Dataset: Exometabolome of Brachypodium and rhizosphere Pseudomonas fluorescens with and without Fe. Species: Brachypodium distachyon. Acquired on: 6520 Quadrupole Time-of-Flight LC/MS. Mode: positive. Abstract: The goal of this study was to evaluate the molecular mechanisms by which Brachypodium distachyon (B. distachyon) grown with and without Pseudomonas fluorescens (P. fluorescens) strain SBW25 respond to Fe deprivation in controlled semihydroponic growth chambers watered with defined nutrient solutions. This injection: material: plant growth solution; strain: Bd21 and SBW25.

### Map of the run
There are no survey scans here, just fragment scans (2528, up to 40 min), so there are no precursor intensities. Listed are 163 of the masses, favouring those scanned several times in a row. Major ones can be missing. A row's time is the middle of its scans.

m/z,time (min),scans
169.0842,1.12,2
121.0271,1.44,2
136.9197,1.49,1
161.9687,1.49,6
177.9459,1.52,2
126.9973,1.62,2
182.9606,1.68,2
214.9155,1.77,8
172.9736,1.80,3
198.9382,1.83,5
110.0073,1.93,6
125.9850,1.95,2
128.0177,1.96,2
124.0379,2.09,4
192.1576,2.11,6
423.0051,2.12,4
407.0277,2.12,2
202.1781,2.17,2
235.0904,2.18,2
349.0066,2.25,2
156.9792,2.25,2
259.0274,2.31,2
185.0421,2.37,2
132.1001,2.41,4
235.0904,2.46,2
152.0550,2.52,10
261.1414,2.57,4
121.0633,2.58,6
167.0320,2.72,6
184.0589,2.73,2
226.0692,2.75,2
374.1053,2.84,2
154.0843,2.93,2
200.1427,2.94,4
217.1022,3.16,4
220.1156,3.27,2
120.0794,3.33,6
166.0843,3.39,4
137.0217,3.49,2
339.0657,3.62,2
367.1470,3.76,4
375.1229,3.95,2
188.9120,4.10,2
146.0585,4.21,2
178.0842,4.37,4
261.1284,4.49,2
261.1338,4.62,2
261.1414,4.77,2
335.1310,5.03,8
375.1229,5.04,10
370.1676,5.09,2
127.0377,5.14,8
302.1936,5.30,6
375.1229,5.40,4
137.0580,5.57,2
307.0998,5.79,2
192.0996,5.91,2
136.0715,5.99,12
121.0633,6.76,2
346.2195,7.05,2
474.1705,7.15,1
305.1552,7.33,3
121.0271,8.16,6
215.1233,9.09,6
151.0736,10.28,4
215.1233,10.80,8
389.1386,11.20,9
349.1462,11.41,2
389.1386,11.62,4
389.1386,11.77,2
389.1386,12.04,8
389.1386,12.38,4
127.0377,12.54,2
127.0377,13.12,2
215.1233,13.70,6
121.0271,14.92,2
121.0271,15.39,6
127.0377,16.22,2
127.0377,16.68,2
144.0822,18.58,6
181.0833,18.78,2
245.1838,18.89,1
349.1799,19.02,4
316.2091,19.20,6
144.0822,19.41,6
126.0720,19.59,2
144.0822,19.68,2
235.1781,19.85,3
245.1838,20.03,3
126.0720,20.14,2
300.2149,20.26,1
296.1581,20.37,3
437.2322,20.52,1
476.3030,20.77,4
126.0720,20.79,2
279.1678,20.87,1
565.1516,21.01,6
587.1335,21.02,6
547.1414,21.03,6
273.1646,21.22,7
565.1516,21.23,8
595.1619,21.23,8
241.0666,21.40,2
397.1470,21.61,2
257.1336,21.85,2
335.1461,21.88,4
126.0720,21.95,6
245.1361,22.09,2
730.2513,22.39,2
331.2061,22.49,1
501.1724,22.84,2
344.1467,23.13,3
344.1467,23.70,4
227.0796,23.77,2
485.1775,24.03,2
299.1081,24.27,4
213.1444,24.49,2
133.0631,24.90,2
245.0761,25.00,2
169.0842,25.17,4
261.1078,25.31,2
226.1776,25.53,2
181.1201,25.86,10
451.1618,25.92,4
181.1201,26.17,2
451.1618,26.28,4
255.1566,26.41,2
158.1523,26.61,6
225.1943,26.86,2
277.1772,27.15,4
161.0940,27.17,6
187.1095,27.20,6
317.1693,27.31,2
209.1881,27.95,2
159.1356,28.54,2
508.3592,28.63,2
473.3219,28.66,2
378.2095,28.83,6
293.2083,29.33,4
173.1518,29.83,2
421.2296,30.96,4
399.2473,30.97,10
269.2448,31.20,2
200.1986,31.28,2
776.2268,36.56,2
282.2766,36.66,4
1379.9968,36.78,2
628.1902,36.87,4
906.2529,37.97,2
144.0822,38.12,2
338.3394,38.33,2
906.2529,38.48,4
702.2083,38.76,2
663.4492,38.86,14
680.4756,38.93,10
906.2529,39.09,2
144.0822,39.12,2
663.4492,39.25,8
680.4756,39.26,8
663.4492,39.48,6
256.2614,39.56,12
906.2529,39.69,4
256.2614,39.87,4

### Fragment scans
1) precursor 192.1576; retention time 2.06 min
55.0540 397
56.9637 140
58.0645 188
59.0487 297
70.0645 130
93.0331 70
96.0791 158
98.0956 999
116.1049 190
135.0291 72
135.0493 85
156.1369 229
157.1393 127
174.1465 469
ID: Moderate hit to Triisopropanolamine, C(C(C)O)N(CC(C)O)CC(C)O; C9H21NO3 as [M+H]+. The formula is firmer than the structure.
Assigned peaks:
174.1465 C9H20NO2+
156.1369 C9H18NO+
98.0956 C6H12N+
96.0791 C6H10N+
70.0645 C4H8N+
59.0487 C3H7O+
58.0645 C3H8N+
55.0540 C4H7+

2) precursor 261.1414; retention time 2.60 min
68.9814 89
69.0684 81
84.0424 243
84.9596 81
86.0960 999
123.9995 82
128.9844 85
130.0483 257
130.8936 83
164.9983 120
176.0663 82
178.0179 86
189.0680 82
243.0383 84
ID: Tentatively Leu-Glu, CC(C)CC(N)C(=O)NC(CCC(=O)O)C(=O)O or a related isomer (C11H20N2O5, [M+H]+). Confidence 0.57.
Assigned peaks:
130.0483 C5H8NO3+
86.0960 C5H12N+
69.0684 C5H9+

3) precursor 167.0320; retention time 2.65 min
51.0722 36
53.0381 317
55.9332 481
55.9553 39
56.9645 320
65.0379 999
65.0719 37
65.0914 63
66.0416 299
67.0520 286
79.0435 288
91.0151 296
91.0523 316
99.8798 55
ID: Likely formula C8H6O4 ([M+H]+, ion C8H7O4+). Some main peaks are unassigned, so the spectrum may be mixed.

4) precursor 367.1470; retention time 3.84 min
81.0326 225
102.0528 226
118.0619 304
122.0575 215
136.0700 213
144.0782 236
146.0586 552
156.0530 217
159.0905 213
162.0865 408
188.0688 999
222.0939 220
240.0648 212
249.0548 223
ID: Likely formula C17H22N2O7 ([M+H]+, ion C17H23N2O7+). Confidence 0.81.
Assigned peaks:
240.0648 C14H10NO3+
222.0939 C8H16NO6+
188.0688 C11H10NO2+
159.0905 C10H11N2+
146.0586 C9H8NO+
81.0326 C5H5O+

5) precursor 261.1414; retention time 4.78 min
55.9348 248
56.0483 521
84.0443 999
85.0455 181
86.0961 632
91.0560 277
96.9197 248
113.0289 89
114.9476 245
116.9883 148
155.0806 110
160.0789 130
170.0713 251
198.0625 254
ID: Tentatively gamma-Glutamylleucine, CC(C)CC(NC(=O)CCC(N)C(=O)O)C(=O)O or a related isomer (C11H20N2O5, [M+H]+). Confidence 0.57.
Assigned peaks:
155.0806 C7H11N2O2+
86.0961 C5H12N+
84.0443 C4H6NO+
56.0483 C3H6N+

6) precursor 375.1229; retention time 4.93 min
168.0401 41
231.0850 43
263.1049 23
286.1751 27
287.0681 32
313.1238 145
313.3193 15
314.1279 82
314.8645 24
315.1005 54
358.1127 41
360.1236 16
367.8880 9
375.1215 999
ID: Likely formula C14H24O10 ([M+Na]+, ion C14H24NaO10+). This scan alone may not settle the call. Confidence 0.92.
Possible structures for C14H24O10 [M+Na]+ (probability):
CCOC1OC(COC(=O)CC(C)(O)CC(=O)O)C(O)C(O)C1O: 0.11
CCOC1OC(CO)C(OC(=O)CC(C)(O)CC(=O)O)C(O)C1O: 0.03
not listed: 0.86
Assigned peaks:
375.1215 precursor
315.1005 C12H20NaO8+
313.1238 C13H22NaO7+
231.0850 C10H15O6+
168.0401 C8H8O4+•

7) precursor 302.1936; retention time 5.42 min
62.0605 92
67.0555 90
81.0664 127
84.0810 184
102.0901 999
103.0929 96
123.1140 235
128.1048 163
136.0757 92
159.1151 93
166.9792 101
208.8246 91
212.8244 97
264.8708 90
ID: Likely formula C15H27NO5 ([M+H]+, ion C15H28NO5+). Confidence 0.82.
Possible structures for C15H27NO5 [M+H]+ (probability):
CC1(C)CC(OC(=O)CCC(=O)O)CC(C)(C)N1CCO: 0.20
CCON1C(C)(C)CC(OC(=O)CCC(=O)O)CC1(C)C: 0.05
not listed: 0.75
Assigned peaks:
159.1151 C12H15+
102.0901 C5H12NO+
84.0810 C5H10N+
62.0605 C2H8NO+

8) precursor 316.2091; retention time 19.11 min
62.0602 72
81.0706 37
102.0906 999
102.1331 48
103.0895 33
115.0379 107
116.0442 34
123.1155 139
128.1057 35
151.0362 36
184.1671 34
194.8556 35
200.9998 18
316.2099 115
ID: Likely formula C16H29NO5 ([M+H]+, ion C16H30NO5+). Confidence 0.89.
Possible structures for C16H29NO5 [M+H]+ (probability):
COC(=O)CCC(=O)OCCN1C(C)(C)CC(O)CC1(C)C: 0.11
CC1(C)CC(OC(=O)CCCC(=O)O)CC(C)(C)N1CCO (in silico): 0.03
COC(=O)CCC(=O)OC1CC(C)(C)N(CCO)C(C)(C)C1 (in silico): 0.03
not listed: 0.83
Assigned peaks:
316.2099 precursor
123.1155 C9H15+
115.0379 C5H7O3+
102.0906 C5H12NO+
62.0602 C2H8NO+

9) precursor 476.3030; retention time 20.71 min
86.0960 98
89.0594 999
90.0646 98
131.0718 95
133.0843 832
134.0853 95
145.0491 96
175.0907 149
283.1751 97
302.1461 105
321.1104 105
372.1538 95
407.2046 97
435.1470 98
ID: [M+NH4]+ of C20H42O11, probably decaethylene glycol, OCCOCCOCCOCCOCCOCCOCCOCCOCCOCCO. Confidence 0.85.
Possible structures for C20H42O11 [M+NH4]+ (probability):
decaethylene glycol, OCCOCCOCCOCCOCCOCCOCCOCCOCCOCCO: 0.85
not listed: 0.15
Assigned peaks:
145.0491 C6H9O4+
133.0843 C6H13O3+ (piece *CCOCCOCCO)
89.0594 C4H9O2+ (piece *CCOCCO)

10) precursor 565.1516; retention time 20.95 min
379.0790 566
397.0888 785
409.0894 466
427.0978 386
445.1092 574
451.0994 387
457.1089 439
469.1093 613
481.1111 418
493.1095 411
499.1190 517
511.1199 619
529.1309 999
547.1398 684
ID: Tentative: Isoschaftoside (C26H28O14, [M+H]+), O=c1cc(-c2ccc(O)cc2)oc2c(C3OC(CO)C(O)C(O)C3O)c(O)c(C3OCC(O)C(O)C3O)c(O)c12, or a close isomer. The spectrum does not separate it from Schaftoside (O=c1cc(-c2ccc(O)cc2)oc2c(C3OCC(O)C(O)C3O)c(O)c(C3OC(CO)C(O)C(O)C3O)c(O)c12).
Assigned peaks:
547.1398 C26H27O13+
529.1309 C26H25O12+
511.1199 C26H23O11+
499.1190 C25H23O11+
493.1095 C26H21O10+
481.1111 C25H21O10+
469.1093 C24H21O10+
457.1089 C23H21O10+
451.0994 C24H19O9+
445.1092 C22H21O10+
427.0978 C22H19O9+
397.0888 C21H17O8+

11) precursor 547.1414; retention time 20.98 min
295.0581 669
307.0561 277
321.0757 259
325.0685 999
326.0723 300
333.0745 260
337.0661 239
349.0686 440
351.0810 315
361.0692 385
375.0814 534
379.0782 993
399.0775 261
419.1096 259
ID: Likely formula C26H26O13 ([M+H]+, ion C26H27O13+). Confidence 1.00. Class: Flavonoids.
Possible structures for C26H28O14 [M+H-H2O]+ (probability):
Schaftoside, O=c1cc(-c2ccc(O)cc2)oc2c(C3OCC(O)C(O)C3O)c(O)c(C3OC(CO)C(O)C(O)C3O)c(O)c12: 0.16
Isoschaftoside, O=c1cc(-c2ccc(O)cc2)oc2c(C3OC(CO)C(O)C(O)C3O)c(O)c(C3OCC(O)C(O)C3O)c(O)c12: 0.05
not listed: 0.79
Assigned peaks:
419.1096 C24H19O7+
379.0782 C21H15O7+
349.0686 C20H13O6+
337.0661 C19H13O6+
333.0745 C20H13O5+
325.0685 C18H13O6+
307.0561 C18H11O5+
295.0581 C17H11O5+

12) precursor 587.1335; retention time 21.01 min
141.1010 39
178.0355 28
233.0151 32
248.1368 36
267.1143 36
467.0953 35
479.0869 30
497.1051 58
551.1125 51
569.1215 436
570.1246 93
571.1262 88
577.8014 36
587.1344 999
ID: Elutes with scan 10, and together they fit one molecule, C26H28O14, as [M+H]+ there and [M+Na]+ here. Going by this scan only: Schaftoside, O=c1cc(-c2ccc(O)cc2)oc2c(C3OCC(O)C(O)C3O)c(O)c(C3OC(CO)C(O)C(O)C3O)c(O)c12 or a close isomer (C26H28O14, [M+Na]+). Confidence 0.93.
Possible structures for C26H28O14 [M+Na]+ (probability):
Schaftoside, O=c1cc(-c2ccc(O)cc2)oc2c(C3OCC(O)C(O)C3O)c(O)c(C3OC(CO)C(O)C(O)C3O)c(O)c12: 0.45
Isoschaftoside, O=c1cc(-c2ccc(O)cc2)oc2c(C3OC(CO)C(O)C(O)C3O)c(O)c(C3OCC(O)C(O)C3O)c(O)c12: 0.11
Apigenin 6-C-glucoside 8-C-arabinoside, O=c1cc(-c2ccc(O)cc2)oc2c(C3OC(CO)C(O)C3O)c(O)c(C3OC(CO)C(O)C(O)C3O)c(O)c12: 0.07
O=c1cc(-c2ccc(O)cc2)oc2c(C3OC(CO)C(O)C(O)C3O)c(O)c(C3OC(CO)C(O)C3O)c(O)c12: 0.04
6-C-(alpha-arabinosyl)-8-C-(beta-arabinosyl)chrysoeriol, COc1cc(-c2cc(=O)c3c(O)c(C4OCC(O)C(O)C4O)c(O)c(C4OCC(O)C(O)C4O)c3o2)ccc1O: 0.03
not listed: 0.30
Assigned peaks:
587.1344 precursor
569.1215 C26H26NaO13+
497.1051 C25H21O11+
467.0953 C24H19O10+
267.1143 C21H15+

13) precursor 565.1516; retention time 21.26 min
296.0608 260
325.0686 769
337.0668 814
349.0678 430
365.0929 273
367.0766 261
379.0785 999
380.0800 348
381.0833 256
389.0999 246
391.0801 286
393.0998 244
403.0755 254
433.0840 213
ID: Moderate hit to Isoschaftoside, O=c1cc(-c2ccc(O)cc2)oc2c(C3OC(CO)C(O)C(O)C3O)c(O)c(C3OCC(O)C(O)C3O)c(O)c12; C26H28O14 as [M+H]+. The formula is firmer than the structure.
Assigned peaks:
403.0755 C23H15O7+
393.0998 C15H21O12+
367.0766 C20H15O7+
337.0668 C19H13O6+
325.0686 C18H13O6+

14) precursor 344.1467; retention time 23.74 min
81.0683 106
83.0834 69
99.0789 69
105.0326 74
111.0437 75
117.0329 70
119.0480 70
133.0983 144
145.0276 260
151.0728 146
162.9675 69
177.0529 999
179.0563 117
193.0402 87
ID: Likely n-feruloyl-3-methoxytyramine, COc1cc(C=CC(=O)NCCc2ccc(O)c(OC)c2)ccc1O or a close isomer (C19H21NO5, [M+H]+). Confidence 0.90. Class: Cinnamic acids and derivatives.
Possible structures for C19H21NO5 [M+H]+ (probability):
n-feruloyl-3-methoxytyramine, COc1cc(C=CC(=O)NCCc2ccc(O)c(OC)c2)ccc1O: 0.32
COc1ccc(C=CC(=O)NCCc2ccc(O)c(OC)c2)cc1O: 0.22
COc1cc(C=CC(=O)NCCc2ccc(O)c(CO)c2)ccc1O: 0.11
COc1cc(C=CC(=O)NCCc2ccc(O)cc2OC)ccc1O: 0.10
COc1ccc(C=CC(=O)NCCc2ccc(OC)c(O)c2)cc1O: 0.09
not listed: 0.16
Assigned peaks:
179.0563 C9H9NO3+•
177.0529 C10H9O3+
145.0276 C9H5O2+
119.0480 C8H7O+
117.0329 C8H5O+
111.0437 C6H7O2+
105.0326 C7H5O+
99.0789 C6H11O+
81.0683 C6H9+

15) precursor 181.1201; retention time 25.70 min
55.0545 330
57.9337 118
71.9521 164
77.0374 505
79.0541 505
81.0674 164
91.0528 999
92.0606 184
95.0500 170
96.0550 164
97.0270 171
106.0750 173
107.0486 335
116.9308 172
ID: Likely formula C11H16O2 ([M+H]+, ion C11H17O2+). Confidence 0.90.
Possible structures for C11H16O2 [M+H]+ (probability):
2-Phenylpropionaldehyde dimethyl acetal, COC(OC)C(C)c1ccccc1: 0.31
not listed: 0.69
Assigned peaks:
107.0486 C7H7O+
97.0270 C5H5O2+
92.0606 C7H8+•
91.0528 C7H7+
79.0541 C6H7+
77.0374 C6H5+
55.0545 C4H7+

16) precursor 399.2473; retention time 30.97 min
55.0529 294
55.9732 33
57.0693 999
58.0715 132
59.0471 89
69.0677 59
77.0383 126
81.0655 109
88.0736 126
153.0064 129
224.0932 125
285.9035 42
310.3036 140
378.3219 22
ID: [M+H]+ of C18H39O7P, probably Tri(butoxyethyl)phosphate, CCCCOCCOP(=O)(OCCOCCCC)OCCOCCCC. Confidence 0.87.
Possible structures for C18H39O7P [M+H]+ (probability):
Tri(butoxyethyl)phosphate, CCCCOCCOP(=O)(OCCOCCCC)OCCOCCCC: 0.87
not listed: 0.13
Assigned peaks:
77.0383 C6H5+
57.0693 C4H9+ (piece *CCCC)
55.0529 C4H7+

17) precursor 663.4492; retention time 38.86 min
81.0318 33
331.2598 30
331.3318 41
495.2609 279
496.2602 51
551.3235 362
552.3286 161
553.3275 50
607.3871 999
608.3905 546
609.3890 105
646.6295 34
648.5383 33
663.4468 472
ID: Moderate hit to Tris(2,4-di-tert-butylphenyl)phosphate, CC(C)(C)c1ccc(OP(=O)(Oc2ccc(C(C)(C)C)cc2C(C)(C)C)Oc2ccc(C(C)(C)C)cc2C(C)(C)C)c(C(C)(C)C)c1; C42H63O4P as [M+H]+. The formula is firmer than the structure.
Assigned peaks:
663.4468 precursor
608.3905 C38H57O4P+•
607.3871 C38H56O4P+

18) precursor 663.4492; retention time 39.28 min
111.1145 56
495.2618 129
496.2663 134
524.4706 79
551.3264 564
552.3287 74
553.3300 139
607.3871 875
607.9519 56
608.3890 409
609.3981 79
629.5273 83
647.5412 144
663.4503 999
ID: Likely formula C42H63O4P ([M+H]+, ion C42H64O4P+). This scan alone may not settle the call. Confidence 0.86.
Possible structures for C42H63O4P [M+H]+ (probability):
Tris(2,4-di-tert-butylphenyl)phosphate, CC(C)(C)c1ccc(OP(=O)(Oc2ccc(C(C)(C)C)cc2C(C)(C)C)Oc2ccc(C(C)(C)C)cc2C(C)(C)C)c(C(C)(C)C)c1: 0.30
not listed: 0.70
Assigned peaks:
663.4503 precursor
609.3981 C38H58O4P+
607.3871 C38H56O4P+
551.3264 C34H48O4P+
496.2663 C30H41O4P+•
495.2618 C30H40O4P+

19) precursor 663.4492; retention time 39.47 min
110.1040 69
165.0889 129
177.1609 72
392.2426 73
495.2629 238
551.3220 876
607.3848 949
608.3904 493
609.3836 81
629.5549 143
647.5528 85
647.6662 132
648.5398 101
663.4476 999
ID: Likely formula C42H63O4P ([M+H]+, ion C42H64O4P+). Confidence 0.91.
Possible structures for C42H63O4P [M+H]+ (probability):
Tris(2,4-di-tert-butylphenyl)phosphate, CC(C)(C)c1ccc(OP(=O)(Oc2ccc(C(C)(C)C)cc2C(C)(C)C)Oc2ccc(C(C)(C)C)cc2C(C)(C)C)c(C(C)(C)C)c1: 0.43
tris(2,5-ditert-butylphenyl) phosphate, CC(C)(C)c1ccc(C(C)(C)C)c(OP(=O)(Oc2cc(C(C)(C)C)ccc2C(C)(C)C)Oc2cc(C(C)(C)C)ccc2C(C)(C)C)c1: 0.03
not listed: 0.54
Assigned peaks:
663.4476 precursor
608.3904 C38H57O4P+•
607.3848 C38H56O4P+
551.3220 C34H48O4P+
495.2629 C30H40O4P+

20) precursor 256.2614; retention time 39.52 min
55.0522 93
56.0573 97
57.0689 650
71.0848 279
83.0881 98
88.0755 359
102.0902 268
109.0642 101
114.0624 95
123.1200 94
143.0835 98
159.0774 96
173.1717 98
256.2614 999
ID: Likely formula C16H33NO ([M+H]+, ion C16H34NO+). Confidence 0.94.
Assigned peaks:
256.2614 precursor
102.0902 C5H12NO+
88.0755 C4H10NO+
71.0848 C5H11+
57.0689 C4H9+

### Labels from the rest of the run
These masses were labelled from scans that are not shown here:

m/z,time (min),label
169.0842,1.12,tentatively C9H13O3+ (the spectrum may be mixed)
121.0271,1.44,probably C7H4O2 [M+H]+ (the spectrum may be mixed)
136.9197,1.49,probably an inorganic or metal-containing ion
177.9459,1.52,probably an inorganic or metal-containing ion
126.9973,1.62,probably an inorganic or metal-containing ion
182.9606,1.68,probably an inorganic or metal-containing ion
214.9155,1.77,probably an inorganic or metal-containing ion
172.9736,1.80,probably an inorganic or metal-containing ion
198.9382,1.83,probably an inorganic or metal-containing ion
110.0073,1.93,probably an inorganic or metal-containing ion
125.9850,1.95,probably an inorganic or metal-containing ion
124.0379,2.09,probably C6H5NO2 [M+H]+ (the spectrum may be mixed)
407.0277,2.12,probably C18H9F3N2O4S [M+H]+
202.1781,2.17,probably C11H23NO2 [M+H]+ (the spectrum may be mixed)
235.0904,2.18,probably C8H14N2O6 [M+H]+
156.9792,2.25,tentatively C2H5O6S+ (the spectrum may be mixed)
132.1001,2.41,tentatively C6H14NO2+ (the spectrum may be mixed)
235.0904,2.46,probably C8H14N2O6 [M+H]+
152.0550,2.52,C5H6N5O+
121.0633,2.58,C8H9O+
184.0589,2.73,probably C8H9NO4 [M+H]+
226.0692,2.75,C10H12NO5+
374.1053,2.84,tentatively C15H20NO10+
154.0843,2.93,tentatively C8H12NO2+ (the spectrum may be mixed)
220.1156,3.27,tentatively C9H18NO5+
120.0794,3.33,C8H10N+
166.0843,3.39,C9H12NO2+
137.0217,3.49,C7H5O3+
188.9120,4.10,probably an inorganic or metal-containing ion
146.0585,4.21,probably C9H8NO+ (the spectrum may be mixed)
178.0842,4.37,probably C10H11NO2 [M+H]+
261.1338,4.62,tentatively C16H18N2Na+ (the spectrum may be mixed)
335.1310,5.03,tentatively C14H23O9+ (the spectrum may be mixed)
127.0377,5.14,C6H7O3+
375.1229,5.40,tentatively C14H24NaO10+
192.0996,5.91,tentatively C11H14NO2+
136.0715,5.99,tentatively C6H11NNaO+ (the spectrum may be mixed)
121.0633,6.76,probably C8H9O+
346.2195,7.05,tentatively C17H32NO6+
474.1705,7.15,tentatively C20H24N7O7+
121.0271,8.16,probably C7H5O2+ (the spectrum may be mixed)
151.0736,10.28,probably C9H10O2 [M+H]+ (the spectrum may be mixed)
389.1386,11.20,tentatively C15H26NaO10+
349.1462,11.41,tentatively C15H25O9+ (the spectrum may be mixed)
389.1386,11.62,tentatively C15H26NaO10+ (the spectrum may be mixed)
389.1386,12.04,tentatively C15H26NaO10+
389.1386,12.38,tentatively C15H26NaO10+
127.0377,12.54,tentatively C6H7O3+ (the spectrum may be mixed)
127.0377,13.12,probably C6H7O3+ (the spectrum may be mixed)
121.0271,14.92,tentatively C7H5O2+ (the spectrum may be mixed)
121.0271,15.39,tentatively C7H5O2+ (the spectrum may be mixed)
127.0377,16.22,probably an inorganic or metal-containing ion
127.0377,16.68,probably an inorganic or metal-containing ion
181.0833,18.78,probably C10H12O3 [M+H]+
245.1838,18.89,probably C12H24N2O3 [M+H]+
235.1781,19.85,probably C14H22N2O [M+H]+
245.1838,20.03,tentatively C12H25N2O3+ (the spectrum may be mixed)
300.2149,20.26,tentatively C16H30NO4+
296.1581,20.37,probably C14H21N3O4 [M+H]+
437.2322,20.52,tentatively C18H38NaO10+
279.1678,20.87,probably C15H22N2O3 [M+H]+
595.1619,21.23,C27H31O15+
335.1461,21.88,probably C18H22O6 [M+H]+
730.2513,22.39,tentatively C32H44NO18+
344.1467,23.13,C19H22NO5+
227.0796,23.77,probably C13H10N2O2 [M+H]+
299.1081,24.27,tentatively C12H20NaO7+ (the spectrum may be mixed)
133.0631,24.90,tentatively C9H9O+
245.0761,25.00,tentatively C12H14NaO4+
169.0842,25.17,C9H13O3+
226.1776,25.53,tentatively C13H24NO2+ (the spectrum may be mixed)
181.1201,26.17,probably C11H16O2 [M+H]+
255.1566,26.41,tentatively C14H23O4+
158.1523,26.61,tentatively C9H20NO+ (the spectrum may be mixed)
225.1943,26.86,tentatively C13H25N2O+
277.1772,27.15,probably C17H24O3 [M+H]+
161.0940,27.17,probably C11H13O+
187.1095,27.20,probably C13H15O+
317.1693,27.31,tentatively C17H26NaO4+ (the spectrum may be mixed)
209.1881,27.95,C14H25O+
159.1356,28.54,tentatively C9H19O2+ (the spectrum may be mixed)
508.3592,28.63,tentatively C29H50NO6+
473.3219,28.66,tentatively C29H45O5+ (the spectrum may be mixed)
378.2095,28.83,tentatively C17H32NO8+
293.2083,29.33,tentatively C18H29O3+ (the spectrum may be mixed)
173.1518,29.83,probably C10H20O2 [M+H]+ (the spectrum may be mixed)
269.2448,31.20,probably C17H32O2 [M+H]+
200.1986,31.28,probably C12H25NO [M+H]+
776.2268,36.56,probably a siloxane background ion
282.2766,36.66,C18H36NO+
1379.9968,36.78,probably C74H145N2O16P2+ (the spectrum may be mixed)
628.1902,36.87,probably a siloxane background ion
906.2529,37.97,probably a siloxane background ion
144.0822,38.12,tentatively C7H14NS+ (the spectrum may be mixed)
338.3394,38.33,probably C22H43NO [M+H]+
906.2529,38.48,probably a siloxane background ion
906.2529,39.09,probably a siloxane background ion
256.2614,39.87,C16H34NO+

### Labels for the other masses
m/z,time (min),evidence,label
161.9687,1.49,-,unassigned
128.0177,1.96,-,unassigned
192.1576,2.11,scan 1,"tentatively Triisopropanolamine or an isomer, C9H21NO3 [M+H]+, usually a lab contaminant"
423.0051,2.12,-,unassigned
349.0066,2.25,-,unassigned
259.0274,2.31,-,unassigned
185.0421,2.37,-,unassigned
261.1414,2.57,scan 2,"tentatively Leu-Glu or an isomer, C11H20N2O5 [M+H]+"
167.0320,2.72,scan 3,probably C8H6O4 [M+H]+ (the spectrum may be mixed)
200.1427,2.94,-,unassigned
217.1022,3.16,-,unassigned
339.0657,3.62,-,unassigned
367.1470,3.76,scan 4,probably C17H22N2O7 [M+H]+
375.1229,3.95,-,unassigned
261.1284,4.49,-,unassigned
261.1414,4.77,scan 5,"tentatively gamma-Glutamylleucine or an isomer, C11H20N2O5 [M+H]+"
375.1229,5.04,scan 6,probably C14H24O10 [M+Na]+
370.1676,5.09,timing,probably [M+NH4]+ of the molecule that gives 375.1229 (C14H24O10)
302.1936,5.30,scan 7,probably C15H27NO5 [M+H]+
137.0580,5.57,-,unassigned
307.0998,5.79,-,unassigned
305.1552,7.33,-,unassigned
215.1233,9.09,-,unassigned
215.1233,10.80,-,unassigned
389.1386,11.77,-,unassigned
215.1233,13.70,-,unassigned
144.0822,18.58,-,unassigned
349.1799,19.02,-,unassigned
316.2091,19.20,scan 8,probably C16H29NO5 [M+H]+
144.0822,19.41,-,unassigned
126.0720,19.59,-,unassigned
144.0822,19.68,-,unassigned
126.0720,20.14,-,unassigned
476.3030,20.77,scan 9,"likely decaethylene glycol, C20H42O11 [M+NH4]+, usually a lab contaminant"
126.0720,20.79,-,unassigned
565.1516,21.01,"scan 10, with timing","tentatively Isoschaftoside or an isomer, C26H28O14 [M+H]+, though it may just be [M+H]+ of the molecule that gives 587.1335 (Schaftoside or an isomer)"
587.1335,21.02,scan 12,"Schaftoside or an isomer, C26H28O14 [M+Na]+"
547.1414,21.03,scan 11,probably C26H26O13 [M+H]+
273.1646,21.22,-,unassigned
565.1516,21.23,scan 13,"tentatively Isoschaftoside or an isomer, C26H28O14 [M+H]+"
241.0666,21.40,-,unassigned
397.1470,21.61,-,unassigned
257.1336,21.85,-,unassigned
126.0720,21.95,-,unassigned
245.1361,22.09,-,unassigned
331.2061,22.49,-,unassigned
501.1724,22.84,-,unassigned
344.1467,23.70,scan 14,"likely n-feruloyl-3-methoxytyramine or an isomer, C19H21NO5 [M+H]+"
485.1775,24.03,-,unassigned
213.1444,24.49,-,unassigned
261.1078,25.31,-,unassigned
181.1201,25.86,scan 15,probably C11H16O2 [M+H]+
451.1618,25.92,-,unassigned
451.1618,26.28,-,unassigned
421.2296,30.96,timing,"probably [M+Na]+ of the molecule that gives 399.2473 (likely Tri(butoxyethyl)phosphate), usually a lab contaminant"
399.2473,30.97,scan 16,"likely Tri(butoxyethyl)phosphate, C18H39O7P [M+H]+, usually a lab contaminant"
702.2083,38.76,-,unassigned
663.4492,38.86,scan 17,"tentatively Tris(2,4-di-tert-butylphenyl)phosphate or an isomer, C42H63O4P [M+H]+, usually a lab contaminant"
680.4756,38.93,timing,"probably [M+NH4]+ of the molecule that gives 663.4492 (tentatively Tris(2,4-di-tert-butylphenyl)phosphate or an isomer), usually a lab contaminant"
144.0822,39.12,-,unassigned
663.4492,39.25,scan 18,probably C42H63O4P [M+H]+
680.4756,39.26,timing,probably [M+NH4]+ of the molecule that gives 663.4492 (C42H63O4P)
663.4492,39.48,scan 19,probably C42H63O4P [M+H]+
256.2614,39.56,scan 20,probably C16H33NO [M+H]+
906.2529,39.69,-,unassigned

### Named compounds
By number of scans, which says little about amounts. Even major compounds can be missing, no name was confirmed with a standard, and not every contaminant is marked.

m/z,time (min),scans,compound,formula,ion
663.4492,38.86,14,"tentatively Tris(2,4-di-tert-butylphenyl)phosphate or an isomer, usually a lab contaminant",C42H63O4P,[M+H]+
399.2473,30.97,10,"likely Tri(butoxyethyl)phosphate, usually a lab contaminant",C18H39O7P,[M+H]+
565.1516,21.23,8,tentatively Isoschaftoside or an isomer,C26H28O14,[M+H]+
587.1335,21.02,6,Schaftoside or an isomer,C26H28O14,[M+Na]+
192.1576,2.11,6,"tentatively Triisopropanolamine or an isomer, usually a lab contaminant",C9H21NO3,[M+H]+
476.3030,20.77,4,"likely decaethylene glycol, usually a lab contaminant",C20H42O11,[M+NH4]+
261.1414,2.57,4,tentatively Leu-Glu or an isomer,C11H20N2O5,[M+H]+
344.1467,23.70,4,likely n-feruloyl-3-methoxytyramine or an isomer,C19H21NO5,[M+H]+
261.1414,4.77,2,tentatively gamma-Glutamylleucine or an isomer,C11H20N2O5,[M+H]+